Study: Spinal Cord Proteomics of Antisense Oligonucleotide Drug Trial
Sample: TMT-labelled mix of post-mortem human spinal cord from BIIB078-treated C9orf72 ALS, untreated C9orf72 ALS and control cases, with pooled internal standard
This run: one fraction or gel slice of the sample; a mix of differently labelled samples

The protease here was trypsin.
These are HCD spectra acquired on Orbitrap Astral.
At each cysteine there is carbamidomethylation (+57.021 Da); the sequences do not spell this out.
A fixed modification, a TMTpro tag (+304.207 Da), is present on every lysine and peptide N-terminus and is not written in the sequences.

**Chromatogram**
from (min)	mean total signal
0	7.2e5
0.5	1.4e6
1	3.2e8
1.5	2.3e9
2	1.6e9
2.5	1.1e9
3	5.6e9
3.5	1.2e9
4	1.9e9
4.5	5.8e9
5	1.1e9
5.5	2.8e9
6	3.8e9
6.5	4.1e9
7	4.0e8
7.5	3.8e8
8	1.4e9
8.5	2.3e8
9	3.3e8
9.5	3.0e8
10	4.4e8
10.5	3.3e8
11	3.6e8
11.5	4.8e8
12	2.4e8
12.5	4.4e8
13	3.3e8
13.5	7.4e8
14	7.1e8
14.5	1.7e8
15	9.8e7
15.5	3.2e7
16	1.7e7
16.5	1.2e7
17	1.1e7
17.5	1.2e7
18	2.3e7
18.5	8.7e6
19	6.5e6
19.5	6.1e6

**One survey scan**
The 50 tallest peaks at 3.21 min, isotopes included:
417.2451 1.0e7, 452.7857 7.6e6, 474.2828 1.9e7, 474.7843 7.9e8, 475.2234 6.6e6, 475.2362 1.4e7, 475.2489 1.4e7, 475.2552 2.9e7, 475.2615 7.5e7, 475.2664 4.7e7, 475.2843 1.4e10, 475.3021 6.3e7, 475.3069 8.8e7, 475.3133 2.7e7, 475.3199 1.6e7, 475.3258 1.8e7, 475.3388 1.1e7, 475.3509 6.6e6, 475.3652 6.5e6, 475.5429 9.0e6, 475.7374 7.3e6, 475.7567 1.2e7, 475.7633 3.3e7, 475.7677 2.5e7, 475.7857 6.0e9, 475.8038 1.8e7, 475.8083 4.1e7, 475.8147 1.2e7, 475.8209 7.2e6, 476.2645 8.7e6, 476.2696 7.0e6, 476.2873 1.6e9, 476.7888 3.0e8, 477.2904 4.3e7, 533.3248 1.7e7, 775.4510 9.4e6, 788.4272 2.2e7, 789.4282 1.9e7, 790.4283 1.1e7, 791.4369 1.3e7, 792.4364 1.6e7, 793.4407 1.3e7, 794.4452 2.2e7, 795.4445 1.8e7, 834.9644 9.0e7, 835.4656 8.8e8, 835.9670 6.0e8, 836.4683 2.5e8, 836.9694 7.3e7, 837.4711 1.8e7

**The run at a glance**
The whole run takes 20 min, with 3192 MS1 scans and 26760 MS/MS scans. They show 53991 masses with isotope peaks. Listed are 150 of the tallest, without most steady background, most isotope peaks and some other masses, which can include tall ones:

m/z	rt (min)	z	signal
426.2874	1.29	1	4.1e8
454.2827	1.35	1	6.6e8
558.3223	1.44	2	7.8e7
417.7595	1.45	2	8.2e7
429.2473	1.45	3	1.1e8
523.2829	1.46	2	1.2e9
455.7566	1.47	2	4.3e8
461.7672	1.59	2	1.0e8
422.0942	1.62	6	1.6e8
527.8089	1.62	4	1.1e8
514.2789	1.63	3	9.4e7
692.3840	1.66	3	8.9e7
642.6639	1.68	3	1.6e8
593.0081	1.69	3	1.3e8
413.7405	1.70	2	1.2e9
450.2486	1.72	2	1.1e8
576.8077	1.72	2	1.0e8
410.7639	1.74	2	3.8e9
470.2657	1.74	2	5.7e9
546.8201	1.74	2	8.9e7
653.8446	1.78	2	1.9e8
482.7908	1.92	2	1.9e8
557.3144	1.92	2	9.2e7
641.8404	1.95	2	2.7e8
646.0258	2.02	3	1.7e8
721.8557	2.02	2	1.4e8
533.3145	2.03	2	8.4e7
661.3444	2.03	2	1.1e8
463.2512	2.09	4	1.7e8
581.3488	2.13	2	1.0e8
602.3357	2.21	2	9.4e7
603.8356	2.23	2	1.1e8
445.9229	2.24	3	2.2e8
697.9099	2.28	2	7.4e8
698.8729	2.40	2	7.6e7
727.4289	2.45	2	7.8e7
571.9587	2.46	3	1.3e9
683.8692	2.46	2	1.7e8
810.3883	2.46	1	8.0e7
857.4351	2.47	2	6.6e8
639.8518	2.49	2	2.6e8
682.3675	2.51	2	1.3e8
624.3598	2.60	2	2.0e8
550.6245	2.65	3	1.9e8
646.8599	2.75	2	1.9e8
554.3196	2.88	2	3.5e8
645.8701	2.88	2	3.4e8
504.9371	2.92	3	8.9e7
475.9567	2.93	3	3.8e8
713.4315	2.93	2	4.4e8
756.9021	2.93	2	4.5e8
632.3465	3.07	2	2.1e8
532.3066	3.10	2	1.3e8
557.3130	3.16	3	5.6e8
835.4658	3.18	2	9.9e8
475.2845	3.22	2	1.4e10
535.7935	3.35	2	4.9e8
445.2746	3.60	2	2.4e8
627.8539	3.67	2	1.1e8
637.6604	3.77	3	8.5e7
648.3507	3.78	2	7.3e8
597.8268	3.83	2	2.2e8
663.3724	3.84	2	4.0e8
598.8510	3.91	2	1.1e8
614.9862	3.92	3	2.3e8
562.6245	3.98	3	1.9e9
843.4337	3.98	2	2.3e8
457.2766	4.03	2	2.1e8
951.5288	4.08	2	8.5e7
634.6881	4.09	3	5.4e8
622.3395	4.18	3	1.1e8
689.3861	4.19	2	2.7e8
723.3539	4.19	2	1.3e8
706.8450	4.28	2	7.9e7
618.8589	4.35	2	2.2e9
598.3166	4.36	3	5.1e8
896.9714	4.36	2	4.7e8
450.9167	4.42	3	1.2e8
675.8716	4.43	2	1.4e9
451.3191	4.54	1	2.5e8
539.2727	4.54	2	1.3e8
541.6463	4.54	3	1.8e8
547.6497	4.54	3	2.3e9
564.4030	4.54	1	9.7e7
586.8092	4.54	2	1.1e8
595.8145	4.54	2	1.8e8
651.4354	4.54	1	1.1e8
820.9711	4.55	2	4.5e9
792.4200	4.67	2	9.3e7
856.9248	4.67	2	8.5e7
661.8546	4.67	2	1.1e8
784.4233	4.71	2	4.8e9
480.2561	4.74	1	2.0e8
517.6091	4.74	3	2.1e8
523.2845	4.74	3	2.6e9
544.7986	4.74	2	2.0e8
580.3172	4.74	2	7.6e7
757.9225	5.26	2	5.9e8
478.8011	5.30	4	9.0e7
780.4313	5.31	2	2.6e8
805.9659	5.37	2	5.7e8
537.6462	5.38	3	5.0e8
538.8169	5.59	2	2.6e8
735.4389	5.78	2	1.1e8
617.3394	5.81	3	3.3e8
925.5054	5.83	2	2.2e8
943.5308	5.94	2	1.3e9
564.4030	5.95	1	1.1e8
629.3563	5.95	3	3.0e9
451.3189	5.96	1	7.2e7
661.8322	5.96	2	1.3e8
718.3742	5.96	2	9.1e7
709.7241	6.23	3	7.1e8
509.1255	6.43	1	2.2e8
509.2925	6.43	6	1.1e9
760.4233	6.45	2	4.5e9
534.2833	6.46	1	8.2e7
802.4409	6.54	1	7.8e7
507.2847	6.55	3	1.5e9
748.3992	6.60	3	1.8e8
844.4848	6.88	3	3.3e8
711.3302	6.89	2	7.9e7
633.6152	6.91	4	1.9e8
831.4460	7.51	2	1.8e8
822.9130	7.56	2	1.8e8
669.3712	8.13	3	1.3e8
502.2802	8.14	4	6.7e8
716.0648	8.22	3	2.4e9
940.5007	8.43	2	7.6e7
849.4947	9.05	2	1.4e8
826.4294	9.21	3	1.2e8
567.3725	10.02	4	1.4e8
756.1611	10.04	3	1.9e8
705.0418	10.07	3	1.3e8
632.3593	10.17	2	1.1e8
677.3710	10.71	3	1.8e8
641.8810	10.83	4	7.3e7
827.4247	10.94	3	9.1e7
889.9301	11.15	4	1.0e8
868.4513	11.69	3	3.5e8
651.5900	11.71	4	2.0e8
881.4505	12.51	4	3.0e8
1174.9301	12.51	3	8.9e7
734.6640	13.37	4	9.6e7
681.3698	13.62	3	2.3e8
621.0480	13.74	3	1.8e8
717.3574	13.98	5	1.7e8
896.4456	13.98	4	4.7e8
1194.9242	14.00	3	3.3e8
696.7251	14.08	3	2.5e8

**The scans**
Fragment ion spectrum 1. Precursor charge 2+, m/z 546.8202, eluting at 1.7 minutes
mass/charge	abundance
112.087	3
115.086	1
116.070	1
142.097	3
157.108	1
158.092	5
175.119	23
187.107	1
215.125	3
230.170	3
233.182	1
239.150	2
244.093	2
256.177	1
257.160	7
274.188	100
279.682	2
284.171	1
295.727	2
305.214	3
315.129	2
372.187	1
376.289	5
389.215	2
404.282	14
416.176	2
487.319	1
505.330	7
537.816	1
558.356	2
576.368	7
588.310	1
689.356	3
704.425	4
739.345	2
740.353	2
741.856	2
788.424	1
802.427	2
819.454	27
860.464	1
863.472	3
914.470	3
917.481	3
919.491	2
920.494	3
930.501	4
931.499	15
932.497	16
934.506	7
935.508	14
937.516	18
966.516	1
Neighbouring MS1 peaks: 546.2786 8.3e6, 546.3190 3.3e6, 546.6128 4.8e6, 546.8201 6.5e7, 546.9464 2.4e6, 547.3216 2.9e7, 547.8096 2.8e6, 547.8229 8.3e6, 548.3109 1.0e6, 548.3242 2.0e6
Likeliest peptide: VTAQDVR
Probability correct: 99%
Source protein: Moesin (MSN, P26038)
Labelled peaks:
- 112.09: imm. R-NH3
- 157.11: y1-H2O
- 158.09: y1-NH3
- 175.12: y1
- 244.09: int. QD
- 256.18: y2-H2O
- 257.16: y2-NH3
- 274.19: y2
- 305.21: whole tag
- 315.13: int. AQD
- 372.19: y3-NH3
- 376.29: a1
- 389.22: y3
- 404.28: b1
- 416.18: int. TAQD
- 487.32: b2-H2O
- 505.33: b2
- 537.82: p-H2O++
- 558.36: b3-H2O
- 576.37: b3
- 588.31: y5
- 689.36: y6
- 704.43: b4
- 802.43: b5-NH3
- 819.45: b5

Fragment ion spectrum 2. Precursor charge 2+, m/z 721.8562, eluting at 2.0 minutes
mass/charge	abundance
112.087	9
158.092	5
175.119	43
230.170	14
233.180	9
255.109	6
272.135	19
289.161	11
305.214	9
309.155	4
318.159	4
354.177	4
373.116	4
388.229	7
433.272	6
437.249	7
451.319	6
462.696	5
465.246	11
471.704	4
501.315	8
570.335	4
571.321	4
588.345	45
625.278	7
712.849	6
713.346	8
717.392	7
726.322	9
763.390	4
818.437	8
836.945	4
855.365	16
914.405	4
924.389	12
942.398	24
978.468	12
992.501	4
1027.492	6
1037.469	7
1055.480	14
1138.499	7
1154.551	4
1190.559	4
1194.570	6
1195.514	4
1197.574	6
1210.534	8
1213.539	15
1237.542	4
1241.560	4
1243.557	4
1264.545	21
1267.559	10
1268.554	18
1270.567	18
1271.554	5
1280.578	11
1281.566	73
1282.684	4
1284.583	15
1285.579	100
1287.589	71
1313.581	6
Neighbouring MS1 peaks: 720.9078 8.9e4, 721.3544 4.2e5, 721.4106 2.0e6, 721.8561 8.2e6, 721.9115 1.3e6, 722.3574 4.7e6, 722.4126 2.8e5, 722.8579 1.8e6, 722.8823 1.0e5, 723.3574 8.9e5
Likeliest peptide: CCTESLVNR
Probability correct: 99%
Source protein: Albumin (ALB, P02768)
Labelled peaks:
- 112.09: imm. R-NH3
- 158.09: y1-NH3
- 175.12: y1
- 272.14: y2-NH3
- 289.16: y2
- 305.21: whole tag
- 388.23: y3
- 437.25: a1
- 465.25: b1
- 501.32: y4
- 570.34: y5-H2O
- 571.32: y5-NH3
- 588.35: y5
- 625.28: b2
- 712.85: p-H2O++
- 713.35: p-NH3++
- 717.39: y6
- 726.32: b3
- 818.44: y7
- 855.37: b4
- 914.41: a5
- 924.39: b5-H2O
- 942.40: b5
- 978.47: y8
- 1027.49: a6
- 1037.47: b6-H2O
- 1055.48: b6
- 1154.55: b7

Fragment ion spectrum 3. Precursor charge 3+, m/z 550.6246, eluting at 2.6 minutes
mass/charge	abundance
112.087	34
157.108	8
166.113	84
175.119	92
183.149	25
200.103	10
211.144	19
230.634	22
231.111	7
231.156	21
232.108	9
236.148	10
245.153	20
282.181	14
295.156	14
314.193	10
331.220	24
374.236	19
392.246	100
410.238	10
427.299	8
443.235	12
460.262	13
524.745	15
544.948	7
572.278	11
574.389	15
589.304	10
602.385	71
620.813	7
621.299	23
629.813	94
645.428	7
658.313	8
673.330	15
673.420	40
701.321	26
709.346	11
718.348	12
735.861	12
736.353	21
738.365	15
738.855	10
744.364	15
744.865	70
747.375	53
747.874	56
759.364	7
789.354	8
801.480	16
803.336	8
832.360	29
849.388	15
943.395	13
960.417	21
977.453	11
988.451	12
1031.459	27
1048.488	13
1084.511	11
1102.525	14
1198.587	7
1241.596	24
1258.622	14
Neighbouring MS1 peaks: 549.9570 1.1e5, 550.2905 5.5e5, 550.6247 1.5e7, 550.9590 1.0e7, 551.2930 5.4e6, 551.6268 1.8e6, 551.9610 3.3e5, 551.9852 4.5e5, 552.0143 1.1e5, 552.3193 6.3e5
Likeliest peptide: SPLAQMEEERR
Probability correct: 99%
Source protein: Septin-7 (SEPTIN7, Q16181)
Labelled peaks:
- 112.09: imm. R-NH3
- 157.11: y1-H2O
- 166.11: y2++
- 175.12: y1
- 183.15: int. PL-CO
- 200.10: int. AQ
- 211.14: int. PL
- 230.63: y3++
- 282.18: int. PLA
- 295.16: y4++
- 314.19: y2-NH3
- 331.22: y2
- 392.25: b1
- 410.24: int. PLAQ
- 443.24: y3-NH3
- 460.26: y3
- 524.75: y8++
- 544.95: p-NH3+++
- 572.28: y4-NH3
- 574.39: a3
- 589.30: y4
- 602.39: b3
- 620.81: y10-H2O++
- 621.30: y10-NH3++
- 629.81: y10++
- 645.43: a4
- 673.42: b4
- 701.32: y5-NH3
- 718.35: y5
- 801.48: b5
- 832.36: y6-NH3
- 849.39: y6
- 960.42: y7-NH3
- 977.45: y7
- 1031.46: y8-NH3
- 1048.49: y8
- 1241.60: y10-NH3
- 1258.62: y10

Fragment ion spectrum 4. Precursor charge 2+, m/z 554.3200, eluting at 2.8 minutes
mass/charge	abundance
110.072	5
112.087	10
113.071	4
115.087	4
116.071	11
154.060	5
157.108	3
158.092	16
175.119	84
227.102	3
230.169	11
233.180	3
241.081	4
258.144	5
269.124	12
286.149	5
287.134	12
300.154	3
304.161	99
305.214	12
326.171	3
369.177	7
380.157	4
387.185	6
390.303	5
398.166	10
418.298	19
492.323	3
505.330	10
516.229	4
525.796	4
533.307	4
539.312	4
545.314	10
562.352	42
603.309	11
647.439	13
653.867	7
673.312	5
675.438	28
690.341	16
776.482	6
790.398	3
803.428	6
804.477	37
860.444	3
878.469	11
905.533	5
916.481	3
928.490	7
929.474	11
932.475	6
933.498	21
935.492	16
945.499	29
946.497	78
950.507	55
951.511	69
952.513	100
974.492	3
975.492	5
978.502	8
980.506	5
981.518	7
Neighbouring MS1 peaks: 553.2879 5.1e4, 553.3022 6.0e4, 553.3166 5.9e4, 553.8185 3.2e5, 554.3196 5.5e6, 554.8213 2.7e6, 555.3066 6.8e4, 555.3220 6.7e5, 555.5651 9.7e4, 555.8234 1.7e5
Likeliest peptide: LSGIEER
Probability correct: 98%
Source protein: Spectrin beta chain, non-erythrocytic 1 (SPTBN1, Q01082)
Labelled peaks:
- 112.09: imm. R-NH3
- 157.11: y1-H2O
- 158.09: y1-NH3
- 175.12: y1
- 258.14: int. SGI
- 286.15: y2-H2O
- 287.13: y2-NH3
- 300.15: int. GIE
- 304.16: y2
- 305.21: whole tag
- 387.19: int. SGIE
- 390.30: a1
- 418.30: b1
- 505.33: b2
- 545.31: p-H2O++
- 562.35: b3
- 603.31: y5
- 647.44: a4
- 673.31: y6-NH3
- 675.44: b4
- 690.34: y6
- 776.48: a5
- 804.48: b5

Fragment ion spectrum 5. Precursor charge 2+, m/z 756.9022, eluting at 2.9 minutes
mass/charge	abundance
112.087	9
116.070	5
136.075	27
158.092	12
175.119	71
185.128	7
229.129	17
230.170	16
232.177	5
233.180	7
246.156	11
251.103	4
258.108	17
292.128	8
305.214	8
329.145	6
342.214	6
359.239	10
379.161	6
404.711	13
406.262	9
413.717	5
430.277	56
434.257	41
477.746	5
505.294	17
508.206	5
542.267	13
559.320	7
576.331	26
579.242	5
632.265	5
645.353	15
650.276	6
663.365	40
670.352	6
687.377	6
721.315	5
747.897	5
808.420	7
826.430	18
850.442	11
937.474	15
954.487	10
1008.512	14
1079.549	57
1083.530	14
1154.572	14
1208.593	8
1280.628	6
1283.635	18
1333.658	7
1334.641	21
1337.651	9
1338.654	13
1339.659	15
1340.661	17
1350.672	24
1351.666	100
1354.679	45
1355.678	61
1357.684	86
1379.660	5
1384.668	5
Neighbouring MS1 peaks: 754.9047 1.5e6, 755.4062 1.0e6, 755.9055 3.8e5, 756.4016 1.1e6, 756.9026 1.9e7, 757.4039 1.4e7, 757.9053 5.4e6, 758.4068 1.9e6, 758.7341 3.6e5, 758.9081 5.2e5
Likeliest peptide: EAASYQEALAR
Probability correct: 99%
Source protein: Glial fibrillary acidic protein (GFAP, P14136)
Labelled peaks:
- 112.09: imm. R-NH3
- 136.08: imm. Y
- 158.09: y1-NH3
- 175.12: y1
- 185.13: int. AL
- 229.13: y2-NH3
- 246.16: y2
- 251.10: int. SY
- 258.11: int. QE
- 292.13: int. YQ
- 305.21: whole tag
- 329.15: int. QEA
- 342.21: y3-NH3
- 359.24: y3
- 379.16: int. SYQ
- 406.26: a1
- 430.28: y4
- 434.26: b1
- 505.29: b2
- 508.21: int. SYQE
- 559.32: y5
- 576.33: b3
- 645.35: b4-H2O
- 663.37: b4
- 670.35: y6-NH3
- 687.38: y6
- 747.90: p-H2O++
- 808.42: b5-H2O
- 826.43: b5
- 850.44: y7
- 937.47: y8
- 954.49: b6
- 1008.51: y9
- 1079.55: y10
- 1083.53: b7
- 1154.57: b8

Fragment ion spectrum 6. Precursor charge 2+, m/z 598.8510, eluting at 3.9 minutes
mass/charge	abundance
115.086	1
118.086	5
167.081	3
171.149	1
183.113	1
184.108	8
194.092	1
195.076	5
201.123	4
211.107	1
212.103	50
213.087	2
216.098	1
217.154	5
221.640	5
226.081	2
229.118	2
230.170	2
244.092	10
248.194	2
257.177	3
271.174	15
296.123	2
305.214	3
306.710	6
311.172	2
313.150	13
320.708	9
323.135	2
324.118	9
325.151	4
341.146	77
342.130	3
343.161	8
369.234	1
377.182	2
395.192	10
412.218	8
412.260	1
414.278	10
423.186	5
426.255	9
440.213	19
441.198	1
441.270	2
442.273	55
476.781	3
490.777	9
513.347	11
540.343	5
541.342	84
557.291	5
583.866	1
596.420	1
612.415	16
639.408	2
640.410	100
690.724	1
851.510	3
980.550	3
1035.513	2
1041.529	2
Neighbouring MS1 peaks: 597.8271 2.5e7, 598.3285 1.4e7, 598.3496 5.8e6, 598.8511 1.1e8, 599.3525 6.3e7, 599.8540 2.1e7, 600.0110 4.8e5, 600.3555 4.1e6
Likeliest peptide: HVVPNEVV
Probability correct: 99%
Source protein: Gelsolin (GSN, P06396)
Labelled peaks:
- 118.09: y1
- 184.11: int. PN-CO
- 201.12: int. EV-CO
- 211.11: int. EV-H2O
- 212.10: int. PN
- 216.10: int. NE-CO
- 217.15: y2
- 226.08: int. NE-H2O
- 229.12: int. EV
- 244.09: int. NE
- 305.21: whole tag
- 311.17: int. VPN
- 323.14: int. PNE-H2O
- 325.15: int. NEV-H2O
- 341.15: int. PNE
- 343.16: int. NEV
- 369.23: b4++
- 414.28: a1
- 426.26: b5++
- 440.21: int. VPNE
- 442.27: b1
- 490.78: b6++
- 513.35: a2
- 541.34: b2
- 557.29: y5
- 612.42: a3
- 640.41: b3
- 851.51: b5
- 980.55: b6

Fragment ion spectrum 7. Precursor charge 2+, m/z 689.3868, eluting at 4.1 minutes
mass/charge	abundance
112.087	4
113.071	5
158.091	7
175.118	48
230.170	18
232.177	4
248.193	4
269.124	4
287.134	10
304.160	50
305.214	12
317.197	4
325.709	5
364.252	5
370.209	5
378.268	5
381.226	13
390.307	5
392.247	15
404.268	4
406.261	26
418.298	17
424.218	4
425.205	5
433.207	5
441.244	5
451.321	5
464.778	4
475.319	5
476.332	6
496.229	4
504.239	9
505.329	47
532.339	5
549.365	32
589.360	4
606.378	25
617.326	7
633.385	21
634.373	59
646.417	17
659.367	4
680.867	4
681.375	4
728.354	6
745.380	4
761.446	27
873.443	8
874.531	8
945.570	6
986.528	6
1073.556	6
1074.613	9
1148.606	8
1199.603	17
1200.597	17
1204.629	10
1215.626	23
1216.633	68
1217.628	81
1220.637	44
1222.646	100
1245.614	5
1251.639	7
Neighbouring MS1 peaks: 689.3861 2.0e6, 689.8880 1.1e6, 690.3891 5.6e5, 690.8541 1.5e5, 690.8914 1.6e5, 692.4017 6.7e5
Likeliest peptide: SLQQLAEER
Probability correct: 99%
Source protein: Spectrin alpha chain, non-erythrocytic 1 (SPTAN1, Q13813)
Labelled peaks:
- 112.09: imm. R-NH3
- 158.09: y1-NH3
- 175.12: y1
- 287.13: y2-NH3
- 304.16: y2
- 305.21: whole tag
- 364.25: a1
- 370.21: int. LQQ
- 392.25: b1
- 433.21: y3
- 441.24: int. QQLA
- 504.24: y4
- 505.33: b2
- 617.33: y5
- 633.39: b3
- 680.87: p-NH3++
- 681.38: p-NH3++ iso1
- 728.35: y6-NH3
- 745.38: y6
- 761.45: b4
- 873.44: y7
- 874.53: b5
- 945.57: b6
- 986.53: y8
- 1074.61: b7

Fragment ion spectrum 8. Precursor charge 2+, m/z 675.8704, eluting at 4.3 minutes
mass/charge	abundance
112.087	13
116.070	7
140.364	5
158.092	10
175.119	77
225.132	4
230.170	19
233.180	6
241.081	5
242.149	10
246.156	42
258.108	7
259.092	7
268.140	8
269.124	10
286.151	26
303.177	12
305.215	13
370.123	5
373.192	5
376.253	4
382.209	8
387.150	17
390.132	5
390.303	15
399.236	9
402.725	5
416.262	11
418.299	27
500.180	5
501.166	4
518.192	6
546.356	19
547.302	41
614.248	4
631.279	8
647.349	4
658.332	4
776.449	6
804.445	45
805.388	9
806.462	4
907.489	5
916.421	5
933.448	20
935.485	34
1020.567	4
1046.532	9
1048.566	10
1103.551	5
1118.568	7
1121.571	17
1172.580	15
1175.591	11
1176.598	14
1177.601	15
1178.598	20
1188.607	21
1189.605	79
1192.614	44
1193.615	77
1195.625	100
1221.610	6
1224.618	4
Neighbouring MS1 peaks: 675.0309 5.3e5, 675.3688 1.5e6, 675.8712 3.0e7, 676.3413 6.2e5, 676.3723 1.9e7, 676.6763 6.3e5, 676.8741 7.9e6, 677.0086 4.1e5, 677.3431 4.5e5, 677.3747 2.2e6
Likeliest peptide: LQEEMLQR
Probability correct: 99%
Source protein: Vimentin (VIM, P08670)
Labelled peaks:
- 112.09: imm. R-NH3
- 158.09: y1-NH3
- 175.12: y1
- 286.15: y2-NH3
- 303.18: y2
- 305.22: whole tag
- 373.19: int. MLQ
- 387.15: int. QEE
- 390.13: int. EEM
- 390.30: a1
- 399.24: y3-NH3
- 416.26: y3
- 418.30: b1
- 518.19: int. QEEM
- 546.36: b2
- 547.30: y4
- 658.33: y5-H2O
- 776.45: a4
- 804.45: b4
- 805.39: y6
- 907.49: a5
- 916.42: y7-NH3
- 933.45: y7
- 935.49: b5
- 1020.57: a6
- 1048.57: b6

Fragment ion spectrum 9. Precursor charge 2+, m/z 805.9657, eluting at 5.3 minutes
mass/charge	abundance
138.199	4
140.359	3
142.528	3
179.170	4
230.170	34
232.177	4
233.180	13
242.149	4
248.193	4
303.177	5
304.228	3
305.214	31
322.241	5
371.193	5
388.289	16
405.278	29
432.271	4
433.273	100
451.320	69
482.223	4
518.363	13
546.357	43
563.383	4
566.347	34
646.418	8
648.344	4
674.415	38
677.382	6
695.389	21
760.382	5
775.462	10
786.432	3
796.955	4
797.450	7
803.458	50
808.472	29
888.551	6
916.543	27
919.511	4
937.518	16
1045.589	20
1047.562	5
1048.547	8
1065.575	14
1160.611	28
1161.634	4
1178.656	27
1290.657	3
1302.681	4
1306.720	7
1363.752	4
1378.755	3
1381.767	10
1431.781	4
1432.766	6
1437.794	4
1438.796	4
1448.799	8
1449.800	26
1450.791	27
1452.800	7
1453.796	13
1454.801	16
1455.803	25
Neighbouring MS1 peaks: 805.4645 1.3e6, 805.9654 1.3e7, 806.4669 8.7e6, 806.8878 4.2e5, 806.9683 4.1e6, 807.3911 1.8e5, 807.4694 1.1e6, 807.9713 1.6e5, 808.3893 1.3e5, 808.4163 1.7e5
Likeliest peptide: QLQELEDK
Probability correct: 99%
Source protein: Neurofilament light polypeptide (NEFL, P07196)
Labelled peaks:
- 242.15: int. LQ
- 305.21: whole tag
- 371.19: int. LQE
- 405.28: a1
- 433.27: b1
- 451.32: y1
- 518.36: a2
- 546.36: b2
- 566.35: y2
- 646.42: a3
- 674.42: b3
- 677.38: y3-H2O
- 695.39: y3
- 775.46: a4
- 786.43: b4-NH3
- 796.96: p-H2O++
- 797.45: p-NH3++
- 803.46: b4
- 808.47: y4
- 888.55: a5
- 916.54: b5
- 919.51: y5-H2O
- 937.52: y5
- 1045.59: b6
- 1047.56: y6-H2O
- 1048.55: y6-NH3
- 1065.58: y6
- 1160.61: b7
- 1161.63: y7-NH3
- 1178.66: y7

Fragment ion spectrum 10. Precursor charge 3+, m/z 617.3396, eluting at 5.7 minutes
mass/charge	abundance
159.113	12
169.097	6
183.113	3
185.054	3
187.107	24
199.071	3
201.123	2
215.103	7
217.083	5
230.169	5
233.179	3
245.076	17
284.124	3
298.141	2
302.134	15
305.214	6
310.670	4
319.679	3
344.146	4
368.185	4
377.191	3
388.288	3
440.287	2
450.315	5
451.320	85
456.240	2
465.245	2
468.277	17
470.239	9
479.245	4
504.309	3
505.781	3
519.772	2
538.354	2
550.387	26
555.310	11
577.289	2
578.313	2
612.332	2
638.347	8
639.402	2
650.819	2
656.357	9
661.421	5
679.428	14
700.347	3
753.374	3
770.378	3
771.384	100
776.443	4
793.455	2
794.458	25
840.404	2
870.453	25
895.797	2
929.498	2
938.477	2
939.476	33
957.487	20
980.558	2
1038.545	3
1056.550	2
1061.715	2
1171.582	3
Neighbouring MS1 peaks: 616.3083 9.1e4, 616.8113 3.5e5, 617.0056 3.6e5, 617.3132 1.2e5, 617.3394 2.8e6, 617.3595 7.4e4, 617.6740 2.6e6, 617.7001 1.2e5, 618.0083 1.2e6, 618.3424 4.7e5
Likeliest peptide: YSTDVSVDEVK
Probability correct: 99%
Source protein: Glutamate dehydrogenase 1, mitochondrial (GLUD1, P00367) (or a close relative)
Labelled peaks:
- 159.11: int. VS-CO
- 169.10: int. VS-H2O
- 187.11: int. VS
- 199.07: int. TD-H2O
- 215.10: int. DV
- 217.08: int. TD
- 245.08: int. DE
- 284.12: int. DVS-H2O
- 302.13: int. DVS
- 305.21: whole tag
- 344.15: int. VDE
- 440.29: a1
- 451.32: y1
- 468.28: b1
- 550.39: y2
- 555.31: b2
- 638.35: b3-H2O
- 656.36: b3
- 661.42: y3-H2O
- 679.43: y3
- 753.37: b4-H2O
- 771.38: b4
- 776.44: y4-H2O
- 794.46: y4
- 870.45: b5
- 939.48: b6-H2O
- 957.49: b6
- 980.56: y6
- 1038.55: b7-H2O
- 1056.55: b7
- 1171.58: b8

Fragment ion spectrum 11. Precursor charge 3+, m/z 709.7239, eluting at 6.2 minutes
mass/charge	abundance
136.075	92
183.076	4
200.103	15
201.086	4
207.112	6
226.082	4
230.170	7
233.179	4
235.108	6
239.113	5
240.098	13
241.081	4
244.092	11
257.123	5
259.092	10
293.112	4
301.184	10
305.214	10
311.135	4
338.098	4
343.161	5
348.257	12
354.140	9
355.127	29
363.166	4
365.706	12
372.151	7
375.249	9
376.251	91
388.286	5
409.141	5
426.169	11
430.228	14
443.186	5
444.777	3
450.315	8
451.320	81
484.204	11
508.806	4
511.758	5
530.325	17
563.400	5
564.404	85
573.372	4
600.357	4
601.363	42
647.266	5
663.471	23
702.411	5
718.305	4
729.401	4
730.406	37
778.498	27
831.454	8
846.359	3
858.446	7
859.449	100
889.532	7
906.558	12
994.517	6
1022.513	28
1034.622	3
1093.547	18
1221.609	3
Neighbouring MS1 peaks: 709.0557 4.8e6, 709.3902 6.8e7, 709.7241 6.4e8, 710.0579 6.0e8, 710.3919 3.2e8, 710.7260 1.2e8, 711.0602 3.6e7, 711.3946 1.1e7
Likeliest peptide: APGAEEYAQQDVLK
Probability correct: 99%
Source protein: 2',3'-cyclic-nucleotide 3'-phosphodiesterase (CNP, P09543)
Labelled peaks:
- 136.08: imm. Y
- 183.08: int. AE-H2O
- 200.10: int. AQ
- 201.09: int. AE
- 207.11: int. YA-CO
- 235.11: int. YA
- 241.08: int. EE-H2O
- 244.09: int. QD
- 257.12: int. QQ
- 259.09: int. EE
- 293.11: int. EY
- 305.21: whole tag
- 343.16: int. QDV
- 348.26: a1
- 363.17: int. YAQ
- 372.15: int. QQD
- 376.25: b1
- 443.19: int. AQQD
- 444.78: y5-H2O++
- 451.32: y1
- 484.20: int. PGAEE
- 508.81: y6-H2O++
- 530.33: b3
- 564.40: y2
- 573.37: a4
- 601.36: b4
- 647.27: int. PGAEEY
- 663.47: y3
- 702.41: a5
- 730.41: b5
- 778.50: y4
- 831.45: a6
- 859.45: b6
- 889.53: y5-NH3
- 906.56: y5
- 994.52: a7
- 1022.51: b7
- 1034.62: y6
- 1093.55: b8
- 1221.61: b9

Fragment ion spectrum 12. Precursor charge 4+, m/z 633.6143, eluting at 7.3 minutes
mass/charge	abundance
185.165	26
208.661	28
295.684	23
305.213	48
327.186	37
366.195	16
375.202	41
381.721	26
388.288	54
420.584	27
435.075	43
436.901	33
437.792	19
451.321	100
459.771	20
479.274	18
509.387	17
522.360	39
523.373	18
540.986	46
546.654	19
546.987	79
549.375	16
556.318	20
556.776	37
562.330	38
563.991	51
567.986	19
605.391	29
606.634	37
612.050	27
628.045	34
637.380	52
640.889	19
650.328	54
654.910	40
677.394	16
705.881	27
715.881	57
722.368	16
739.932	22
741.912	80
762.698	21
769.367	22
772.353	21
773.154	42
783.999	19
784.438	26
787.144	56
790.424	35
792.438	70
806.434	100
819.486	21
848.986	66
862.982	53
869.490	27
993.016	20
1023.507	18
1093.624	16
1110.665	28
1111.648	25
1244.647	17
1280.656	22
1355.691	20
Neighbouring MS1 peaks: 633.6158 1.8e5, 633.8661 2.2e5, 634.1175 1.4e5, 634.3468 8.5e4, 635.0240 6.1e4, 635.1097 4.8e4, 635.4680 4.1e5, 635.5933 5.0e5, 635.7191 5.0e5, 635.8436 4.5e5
Likeliest peptide: SEEVATKEELVADAK
Probability correct: 99%
Source protein: Neurofilament medium polypeptide (NEFM, P07197)
Labelled peaks:
- 305.21: whole tag
- 451.32: y1
- 522.36: y2
- 605.39: int. ATK
- 628.05: y12+++
- 637.38: y3
- 650.33: b3
- 677.39: b7++
- 741.91: b8++
- 792.44: int. TKEE
- 806.43: b9++
- 862.98: b10++

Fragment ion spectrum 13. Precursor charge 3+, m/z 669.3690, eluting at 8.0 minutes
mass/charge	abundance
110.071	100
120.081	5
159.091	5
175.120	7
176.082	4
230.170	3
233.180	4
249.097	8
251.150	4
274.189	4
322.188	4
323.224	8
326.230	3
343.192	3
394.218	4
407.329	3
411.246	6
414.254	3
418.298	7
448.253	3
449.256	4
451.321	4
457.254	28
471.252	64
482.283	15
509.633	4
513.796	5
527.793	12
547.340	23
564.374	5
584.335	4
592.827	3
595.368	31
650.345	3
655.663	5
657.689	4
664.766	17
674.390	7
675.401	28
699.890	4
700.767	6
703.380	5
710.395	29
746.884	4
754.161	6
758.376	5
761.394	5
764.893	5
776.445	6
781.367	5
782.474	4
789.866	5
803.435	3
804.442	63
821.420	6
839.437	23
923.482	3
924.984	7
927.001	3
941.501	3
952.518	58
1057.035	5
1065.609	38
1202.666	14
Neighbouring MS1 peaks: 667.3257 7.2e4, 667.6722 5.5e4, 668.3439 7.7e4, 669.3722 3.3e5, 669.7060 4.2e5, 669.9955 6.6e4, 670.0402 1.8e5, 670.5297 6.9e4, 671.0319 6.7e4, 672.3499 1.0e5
Likeliest peptide: LEQEHLLEDIAHVR
Probability correct: 99%
Source protein: Neurofilament heavy polypeptide (NEFH, P12036)
Labelled peaks:
- 110.07: imm. H
- 175.12: y1
- 251.15: int. HL
- 274.19: y2
- 322.19: int. IAH
- 394.22: y3-NH3
- 411.25: y3
- 418.30: b1
- 471.25: b5++
- 482.28: y4
- 527.79: b6++
- 547.34: b2
- 584.34: b7++
- 592.83: y10-H2O++
- 595.37: y5
- 675.40: b3
- 710.40: y6
- 776.45: a4
- 804.44: b4
- 821.42: y7-H2O
- 839.44: y7
- 923.48: b5-H2O
- 941.50: b5
- 952.52: y8
- 1065.61: y9
- 1202.67: y10

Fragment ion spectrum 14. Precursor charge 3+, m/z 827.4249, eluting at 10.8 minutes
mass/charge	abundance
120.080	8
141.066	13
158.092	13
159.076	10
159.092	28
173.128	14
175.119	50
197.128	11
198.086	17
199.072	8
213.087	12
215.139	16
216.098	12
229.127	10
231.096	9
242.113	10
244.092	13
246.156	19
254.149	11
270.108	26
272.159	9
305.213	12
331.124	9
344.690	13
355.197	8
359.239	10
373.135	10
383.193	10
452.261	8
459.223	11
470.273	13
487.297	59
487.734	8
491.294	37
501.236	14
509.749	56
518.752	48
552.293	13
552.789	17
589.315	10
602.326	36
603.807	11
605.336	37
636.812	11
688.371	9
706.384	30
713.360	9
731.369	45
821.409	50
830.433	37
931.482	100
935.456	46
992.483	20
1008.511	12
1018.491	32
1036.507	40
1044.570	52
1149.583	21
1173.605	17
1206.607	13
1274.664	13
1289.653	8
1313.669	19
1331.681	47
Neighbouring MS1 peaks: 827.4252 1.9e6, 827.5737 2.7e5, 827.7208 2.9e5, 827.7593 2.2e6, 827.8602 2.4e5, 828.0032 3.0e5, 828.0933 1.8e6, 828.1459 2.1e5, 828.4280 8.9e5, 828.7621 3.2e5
Likeliest peptide: WNTDNTLGTEITVEDQLAR
Probability correct: 99%
Source protein: Non-selective voltage-gated ion channel VDAC1 (VDAC1, P21796)
Labelled peaks:
- 141.07: int. GT-H2O
- 158.09: y1-NH3
- 159.08: int. GT
- 159.09: imm. W
- 175.12: y1
- 197.13: int. TL-H2O
- 198.09: int. NT-H2O
- 213.09: int. TE-H2O
- 215.14: int. TL
- 216.10: int. NT
- 229.13: y2-NH3
- 231.10: int. TE
- 244.09: int. DQ
- 246.16: y2
- 254.15: int. TLG-H2O
- 272.16: int. TLG
- 305.21: whole tag
- 331.12: int. NTD
- 359.24: y3
- 373.14: int. EDQ
- 470.27: y4-NH3
- 487.30: y4
- 491.29: b1
- 602.33: y5
- 605.34: b2
- 688.37: b3-H2O
- 706.38: b3
- 713.36: y6-H2O
- 731.37: y6
- 821.41: b4
- 830.43: y7
- 931.48: y8
- 935.46: b5
- 1008.51: a6
- 1018.49: b6-H2O
- 1036.51: b6
- 1044.57: y9
- 1149.58: b7
- 1173.61: y10
- 1206.61: b8
- 1274.66: y11
- 1289.65: b9-H2O
- 1313.67: y12-H2O
- 1331.68: y12

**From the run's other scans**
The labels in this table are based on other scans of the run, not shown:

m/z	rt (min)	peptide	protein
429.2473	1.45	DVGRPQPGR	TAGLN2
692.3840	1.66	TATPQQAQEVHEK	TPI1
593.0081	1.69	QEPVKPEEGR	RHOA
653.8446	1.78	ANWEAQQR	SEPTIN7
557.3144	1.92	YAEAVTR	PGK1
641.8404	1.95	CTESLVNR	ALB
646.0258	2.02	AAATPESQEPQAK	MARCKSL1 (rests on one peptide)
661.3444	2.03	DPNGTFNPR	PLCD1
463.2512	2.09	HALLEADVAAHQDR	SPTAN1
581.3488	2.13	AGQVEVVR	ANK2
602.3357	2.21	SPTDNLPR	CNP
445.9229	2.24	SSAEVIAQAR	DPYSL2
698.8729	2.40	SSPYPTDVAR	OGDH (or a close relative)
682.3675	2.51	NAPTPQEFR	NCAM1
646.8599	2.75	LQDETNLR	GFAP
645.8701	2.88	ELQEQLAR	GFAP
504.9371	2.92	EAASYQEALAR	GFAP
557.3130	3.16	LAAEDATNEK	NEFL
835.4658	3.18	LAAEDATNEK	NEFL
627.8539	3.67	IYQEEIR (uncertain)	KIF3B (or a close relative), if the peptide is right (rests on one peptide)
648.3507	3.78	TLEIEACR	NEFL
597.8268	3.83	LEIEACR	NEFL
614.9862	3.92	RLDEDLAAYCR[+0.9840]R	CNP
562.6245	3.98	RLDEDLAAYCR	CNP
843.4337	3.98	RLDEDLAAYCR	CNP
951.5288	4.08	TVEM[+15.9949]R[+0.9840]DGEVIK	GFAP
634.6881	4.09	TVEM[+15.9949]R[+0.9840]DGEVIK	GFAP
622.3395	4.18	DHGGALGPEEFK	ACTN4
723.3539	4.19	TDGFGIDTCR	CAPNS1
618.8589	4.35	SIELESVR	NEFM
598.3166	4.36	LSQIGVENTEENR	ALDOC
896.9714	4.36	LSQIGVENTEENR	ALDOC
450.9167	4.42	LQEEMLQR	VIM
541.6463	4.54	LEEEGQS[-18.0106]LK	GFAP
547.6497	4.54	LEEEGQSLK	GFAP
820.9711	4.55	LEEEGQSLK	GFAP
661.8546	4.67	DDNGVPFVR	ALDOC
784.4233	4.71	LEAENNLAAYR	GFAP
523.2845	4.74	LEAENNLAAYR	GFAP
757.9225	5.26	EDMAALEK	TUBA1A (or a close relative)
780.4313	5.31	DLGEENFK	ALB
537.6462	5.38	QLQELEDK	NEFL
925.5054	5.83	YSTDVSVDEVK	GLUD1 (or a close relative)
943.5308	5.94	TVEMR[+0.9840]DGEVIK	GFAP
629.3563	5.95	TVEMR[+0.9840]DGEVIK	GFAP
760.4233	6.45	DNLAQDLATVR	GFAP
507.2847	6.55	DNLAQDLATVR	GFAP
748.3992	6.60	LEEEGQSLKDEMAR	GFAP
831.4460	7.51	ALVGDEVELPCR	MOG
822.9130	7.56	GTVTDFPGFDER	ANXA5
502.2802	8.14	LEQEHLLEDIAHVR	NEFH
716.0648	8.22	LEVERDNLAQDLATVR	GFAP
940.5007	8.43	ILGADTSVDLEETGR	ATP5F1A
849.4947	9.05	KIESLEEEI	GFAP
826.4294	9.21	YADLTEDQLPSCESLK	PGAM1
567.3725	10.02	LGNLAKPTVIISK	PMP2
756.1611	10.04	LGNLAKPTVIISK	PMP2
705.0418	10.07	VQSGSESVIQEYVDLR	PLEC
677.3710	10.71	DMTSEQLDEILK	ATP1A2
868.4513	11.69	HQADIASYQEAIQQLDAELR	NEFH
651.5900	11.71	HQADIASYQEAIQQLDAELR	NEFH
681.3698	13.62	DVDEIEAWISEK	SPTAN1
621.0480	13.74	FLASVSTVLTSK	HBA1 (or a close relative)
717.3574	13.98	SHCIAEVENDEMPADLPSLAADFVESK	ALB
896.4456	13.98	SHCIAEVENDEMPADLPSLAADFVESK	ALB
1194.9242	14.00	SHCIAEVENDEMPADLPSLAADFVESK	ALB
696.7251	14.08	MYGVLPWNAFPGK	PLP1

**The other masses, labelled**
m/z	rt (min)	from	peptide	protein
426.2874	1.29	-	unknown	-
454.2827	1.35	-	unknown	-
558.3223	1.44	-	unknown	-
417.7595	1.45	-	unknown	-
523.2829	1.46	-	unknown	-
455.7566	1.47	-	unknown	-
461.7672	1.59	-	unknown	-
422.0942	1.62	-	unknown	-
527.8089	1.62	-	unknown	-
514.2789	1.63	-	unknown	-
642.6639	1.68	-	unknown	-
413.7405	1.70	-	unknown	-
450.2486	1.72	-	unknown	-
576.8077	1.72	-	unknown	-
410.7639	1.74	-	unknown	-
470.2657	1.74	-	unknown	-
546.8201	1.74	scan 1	VTAQDVR	MSN
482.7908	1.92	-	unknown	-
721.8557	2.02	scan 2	CCTESLVNR	ALB
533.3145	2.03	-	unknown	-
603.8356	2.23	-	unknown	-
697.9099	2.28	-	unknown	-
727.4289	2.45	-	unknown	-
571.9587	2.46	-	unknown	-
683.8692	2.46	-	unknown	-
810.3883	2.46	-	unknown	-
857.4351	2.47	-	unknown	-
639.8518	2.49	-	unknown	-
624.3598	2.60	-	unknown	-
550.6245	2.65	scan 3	SPLAQMEEERR	SEPTIN7
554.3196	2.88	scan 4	LSGIEER	SPTBN1
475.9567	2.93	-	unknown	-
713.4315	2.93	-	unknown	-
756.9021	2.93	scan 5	EAASYQEALAR	GFAP
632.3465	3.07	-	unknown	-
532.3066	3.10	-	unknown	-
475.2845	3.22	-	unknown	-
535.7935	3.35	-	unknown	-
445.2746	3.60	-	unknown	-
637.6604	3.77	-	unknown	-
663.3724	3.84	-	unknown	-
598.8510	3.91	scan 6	HVVPNEVV	GSN
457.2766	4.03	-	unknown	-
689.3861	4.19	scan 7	SLQQLAEER	SPTAN1
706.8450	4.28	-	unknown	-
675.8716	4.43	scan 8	LQEEMLQR	VIM
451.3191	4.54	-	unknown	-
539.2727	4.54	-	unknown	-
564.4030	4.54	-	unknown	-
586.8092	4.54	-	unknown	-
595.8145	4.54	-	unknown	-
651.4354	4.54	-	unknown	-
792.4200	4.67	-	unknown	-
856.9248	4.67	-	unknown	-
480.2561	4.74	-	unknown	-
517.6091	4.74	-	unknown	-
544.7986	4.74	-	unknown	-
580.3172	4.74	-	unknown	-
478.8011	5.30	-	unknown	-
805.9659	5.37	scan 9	QLQELEDK	NEFL
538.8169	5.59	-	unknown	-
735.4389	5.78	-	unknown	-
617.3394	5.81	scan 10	YSTDVSVDEVK	GLUD1 (or a close relative)
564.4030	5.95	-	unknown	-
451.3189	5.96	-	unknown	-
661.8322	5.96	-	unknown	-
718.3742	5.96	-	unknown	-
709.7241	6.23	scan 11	APGAEEYAQQDVLK	CNP
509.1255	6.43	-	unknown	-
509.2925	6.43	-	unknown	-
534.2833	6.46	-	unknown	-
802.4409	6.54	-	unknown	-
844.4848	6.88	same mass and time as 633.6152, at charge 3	SEEVATKEELVADAK	NEFM
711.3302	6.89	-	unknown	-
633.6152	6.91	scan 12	SEEVATKEELVADAK	NEFM
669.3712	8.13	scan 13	LEQEHLLEDIAHVR	NEFH
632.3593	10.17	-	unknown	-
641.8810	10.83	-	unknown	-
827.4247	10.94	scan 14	WNTDNTLGTEITVEDQLAR	VDAC1
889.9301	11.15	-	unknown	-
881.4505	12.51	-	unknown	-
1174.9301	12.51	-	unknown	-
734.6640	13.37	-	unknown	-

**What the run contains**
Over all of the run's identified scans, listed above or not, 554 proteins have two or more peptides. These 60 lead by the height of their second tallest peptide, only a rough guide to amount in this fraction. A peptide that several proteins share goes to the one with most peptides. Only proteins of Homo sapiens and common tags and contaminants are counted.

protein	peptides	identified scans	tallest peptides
Glial fibrillary acidic protein (GFAP, P14136)	53	205	4.8e9 4.5e9 4.5e9
2',3'-cyclic-nucleotide 3'-phosphodiesterase (CNP, P09543)	12	27	2.8e9 1.9e9 7.1e8
Neurofilament light polypeptide (NEFL, P07196)	17	36	9.9e8 7.3e8 5.7e8
Neurofilament heavy polypeptide (NEFH, P12036)	21	43	6.7e8 3.5e8 2.7e7
Albumin (ALB, P02768)	19	40	4.7e8 2.7e8 2.6e8
Spectrin alpha chain, non-erythrocytic 1 (SPTAN1, Q13813)	31	45	2.7e8 2.3e8 1.7e8
Neurofilament medium polypeptide (NEFM, P07197)	24	38	2.2e9 1.9e8 4.5e7
Septin-7 (SEPTIN7, Q16181)	5	10	1.9e8 1.9e8 1.4e7
Fructose-bisphosphate aldolase C (ALDOC, P09972)	7	14	5.1e8 1.1e8 1.0e7
Hemoglobin subunit alpha (HBA1, P69905)	6	25	1.8e8 9.1e7 3.8e7
Spectrin beta chain, non-erythrocytic 1 (SPTBN1, Q01082)	21	31	3.5e8 9.0e7 2.2e7
Triosephosphate isomerase (TPI1, P60174)	2	3	8.9e7 8.6e7
Plectin (PLEC, Q15149)	32	54	1.3e8 6.6e7 4.2e7
Myelin proteolipid protein (PLP1, P60201)	10	38	2.5e8 3.8e7 2.3e7
Calreticulin (CALR, P27797)	5	8	9.2e7 3.6e7 1.6e7
ATP synthase F(1) complex subunit alpha, mitochondrial (ATP5F1A, P25705)	3	7	7.6e7 3.5e7 1.6e5
Dynamin-1 (DNM1, Q05193)	3	3	3.0e7 3.0e7 2.1e5
Clathrin heavy chain 1 (CLTC, Q00610)	14	22	5.3e7 2.9e7 2.1e7
Sodium/potassium-transporting ATPase subunit alpha-2 (ATP1A2, P50993)	6	17	1.8e8 2.6e7 9.2e6
Moesin (MSN, P26038)	7	9	8.9e7 2.5e7 1.6e7
Neuroblast differentiation-associated protein AHNAK (AHNAK, Q09666)	22	28	2.4e7 2.4e7 2.2e7
Microtubule-associated protein 1B (MAP1B, P46821)	21	29	2.9e7 2.2e7 1.1e7
DnaJ homolog subfamily B member 2 (DNAJB2, P25686)	2	2	2.2e7 2.1e7
Filamin-A (FLNA, P21333)	9	14	2.3e7 2.0e7 2.9e6
Collagen alpha-1(I) chain (COL1A1, P02452)	9	12	5.8e7 1.8e7 1.2e7
Proteasome subunit alpha type-1 (PSMA1, P25786)	2	4	4.1e7 1.7e7
Myelin P2 protein (PMP2, P02689)	6	19	1.9e8 1.6e7 3.8e6
Myosin-9 (MYH9, P35579)	6	9	1.7e7 1.6e7 7.4e6
Cofilin-1 (CFL1, P23528)	5	6	5.4e7 1.6e7 1.6e7
1-phosphatidylinositol 4,5-bisphosphate phosphodiesterase delta-1 (PLCD1, P51178)	4	8	1.1e8 1.5e7 1.6e6
Guanine nucleotide-binding protein G(i) subunit alpha-1 (GNAI1, P63096)	3	3	1.7e7 1.5e7 6.3e6
Tubulin beta-2A chain (TUBB2A, Q13885)	18	24	2.4e7 1.4e7 1.4e7
Aconitate hydratase, mitochondrial (ACO2, Q99798)	4	6	2.9e7 1.4e7 8.4e6
Tyrosine-protein phosphatase non-receptor type 11 (PTPN11, Q06124)	4	6	1.8e7 1.4e7 2.6e5
Annexin A5 (ANXA5, P08758)	6	11	1.8e8 1.3e7 3.4e6
Laminin subunit alpha-2 (LAMA2, P24043)	4	5	3.7e7 1.3e7 2.0e6
Dihydropyrimidinase-related protein 2 (DPYSL2, Q16555)	6	8	1.2e9 1.2e7 4.5e6
Alpha-aminoadipic semialdehyde dehydrogenase (ALDH7A1, P49419)	5	7	2.0e7 1.2e7 7.1e6
26S proteasome regulatory subunit 6A (PSMC3, P17980)	2	5	1.4e7 1.2e7
Fibrillin-1 (FBN1, P35555)	7	10	2.2e7 1.1e7 2.2e6
Laminin subunit beta-2 (LAMB2, P55268)	6	7	3.1e7 1.1e7 1.9e6
Formin-like protein 2 (FMNL2, Q96PY5)	3	6	3.1e7 1.1e7 3.0e6
Nidogen-1 (NID1, P14543)	3	5	2.4e7 1.1e7 9.7e5
Fructose-bisphosphate aldolase A (ALDOA, P04075)	9	12	4.5e7 1.0e7 9.9e6
Alpha-enolase (ENO1, P06733)	8	10	1.1e9 1.0e7 6.6e6
Alpha-2-macroglobulin (A2M, P01023)	6	7	1.4e7 1.0e7 1.6e6
Phosphoglycerate mutase 1 (PGAM1, P18669)	2	6	1.2e8 1.0e7
Talin-2 (TLN2, Q9Y4G6)	4	5	1.0e7 1.0e7 8.3e5
Hemoglobin subunit beta (HBB, P68871)	14	20	2.9e7 9.9e6 8.0e6
Isoform 2 of Breast carcinoma-amplified sequence 1 (BCAS1, O75363-2)	3	7	3.5e7 9.3e6 6.8e5
Gelsolin (GSN, P06396)	8	9	1.1e8 8.9e6 2.3e6
Annexin A6 (ANXA6, P08133)	5	7	1.5e7 8.9e6 1.3e6
Tubulin alpha-1A chain (TUBA1A, Q71U36) (or a close relative)	16	20	5.9e8 8.7e6 2.6e6
Collagen alpha-2(I) chain (COL1A2, P08123)	7	10	1.9e7 8.3e6 7.6e6
Vinculin (VCL, P18206)	5	5	2.0e7 8.3e6 7.0e5
Actin, cytoplasmic 2 (ACTG1, P63261)	10	16	2.0e7 8.1e6 7.5e6
Stress-70 protein, mitochondrial (HSPA9, P38646)	7	8	1.1e7 8.1e6 2.6e6
Vesicle-fusing ATPase (NSF, P46459)	5	6	1.1e7 8.1e6 7.2e6
Collagen alpha-1(XIV) chain (COL14A1, Q05707)	3	4	1.8e7 8.1e6 7.8e5
Peptidyl-prolyl cis-trans isomerase FKBP4 (FKBP4, Q02790)	3	4	1.4e7 8.1e6 8.4e5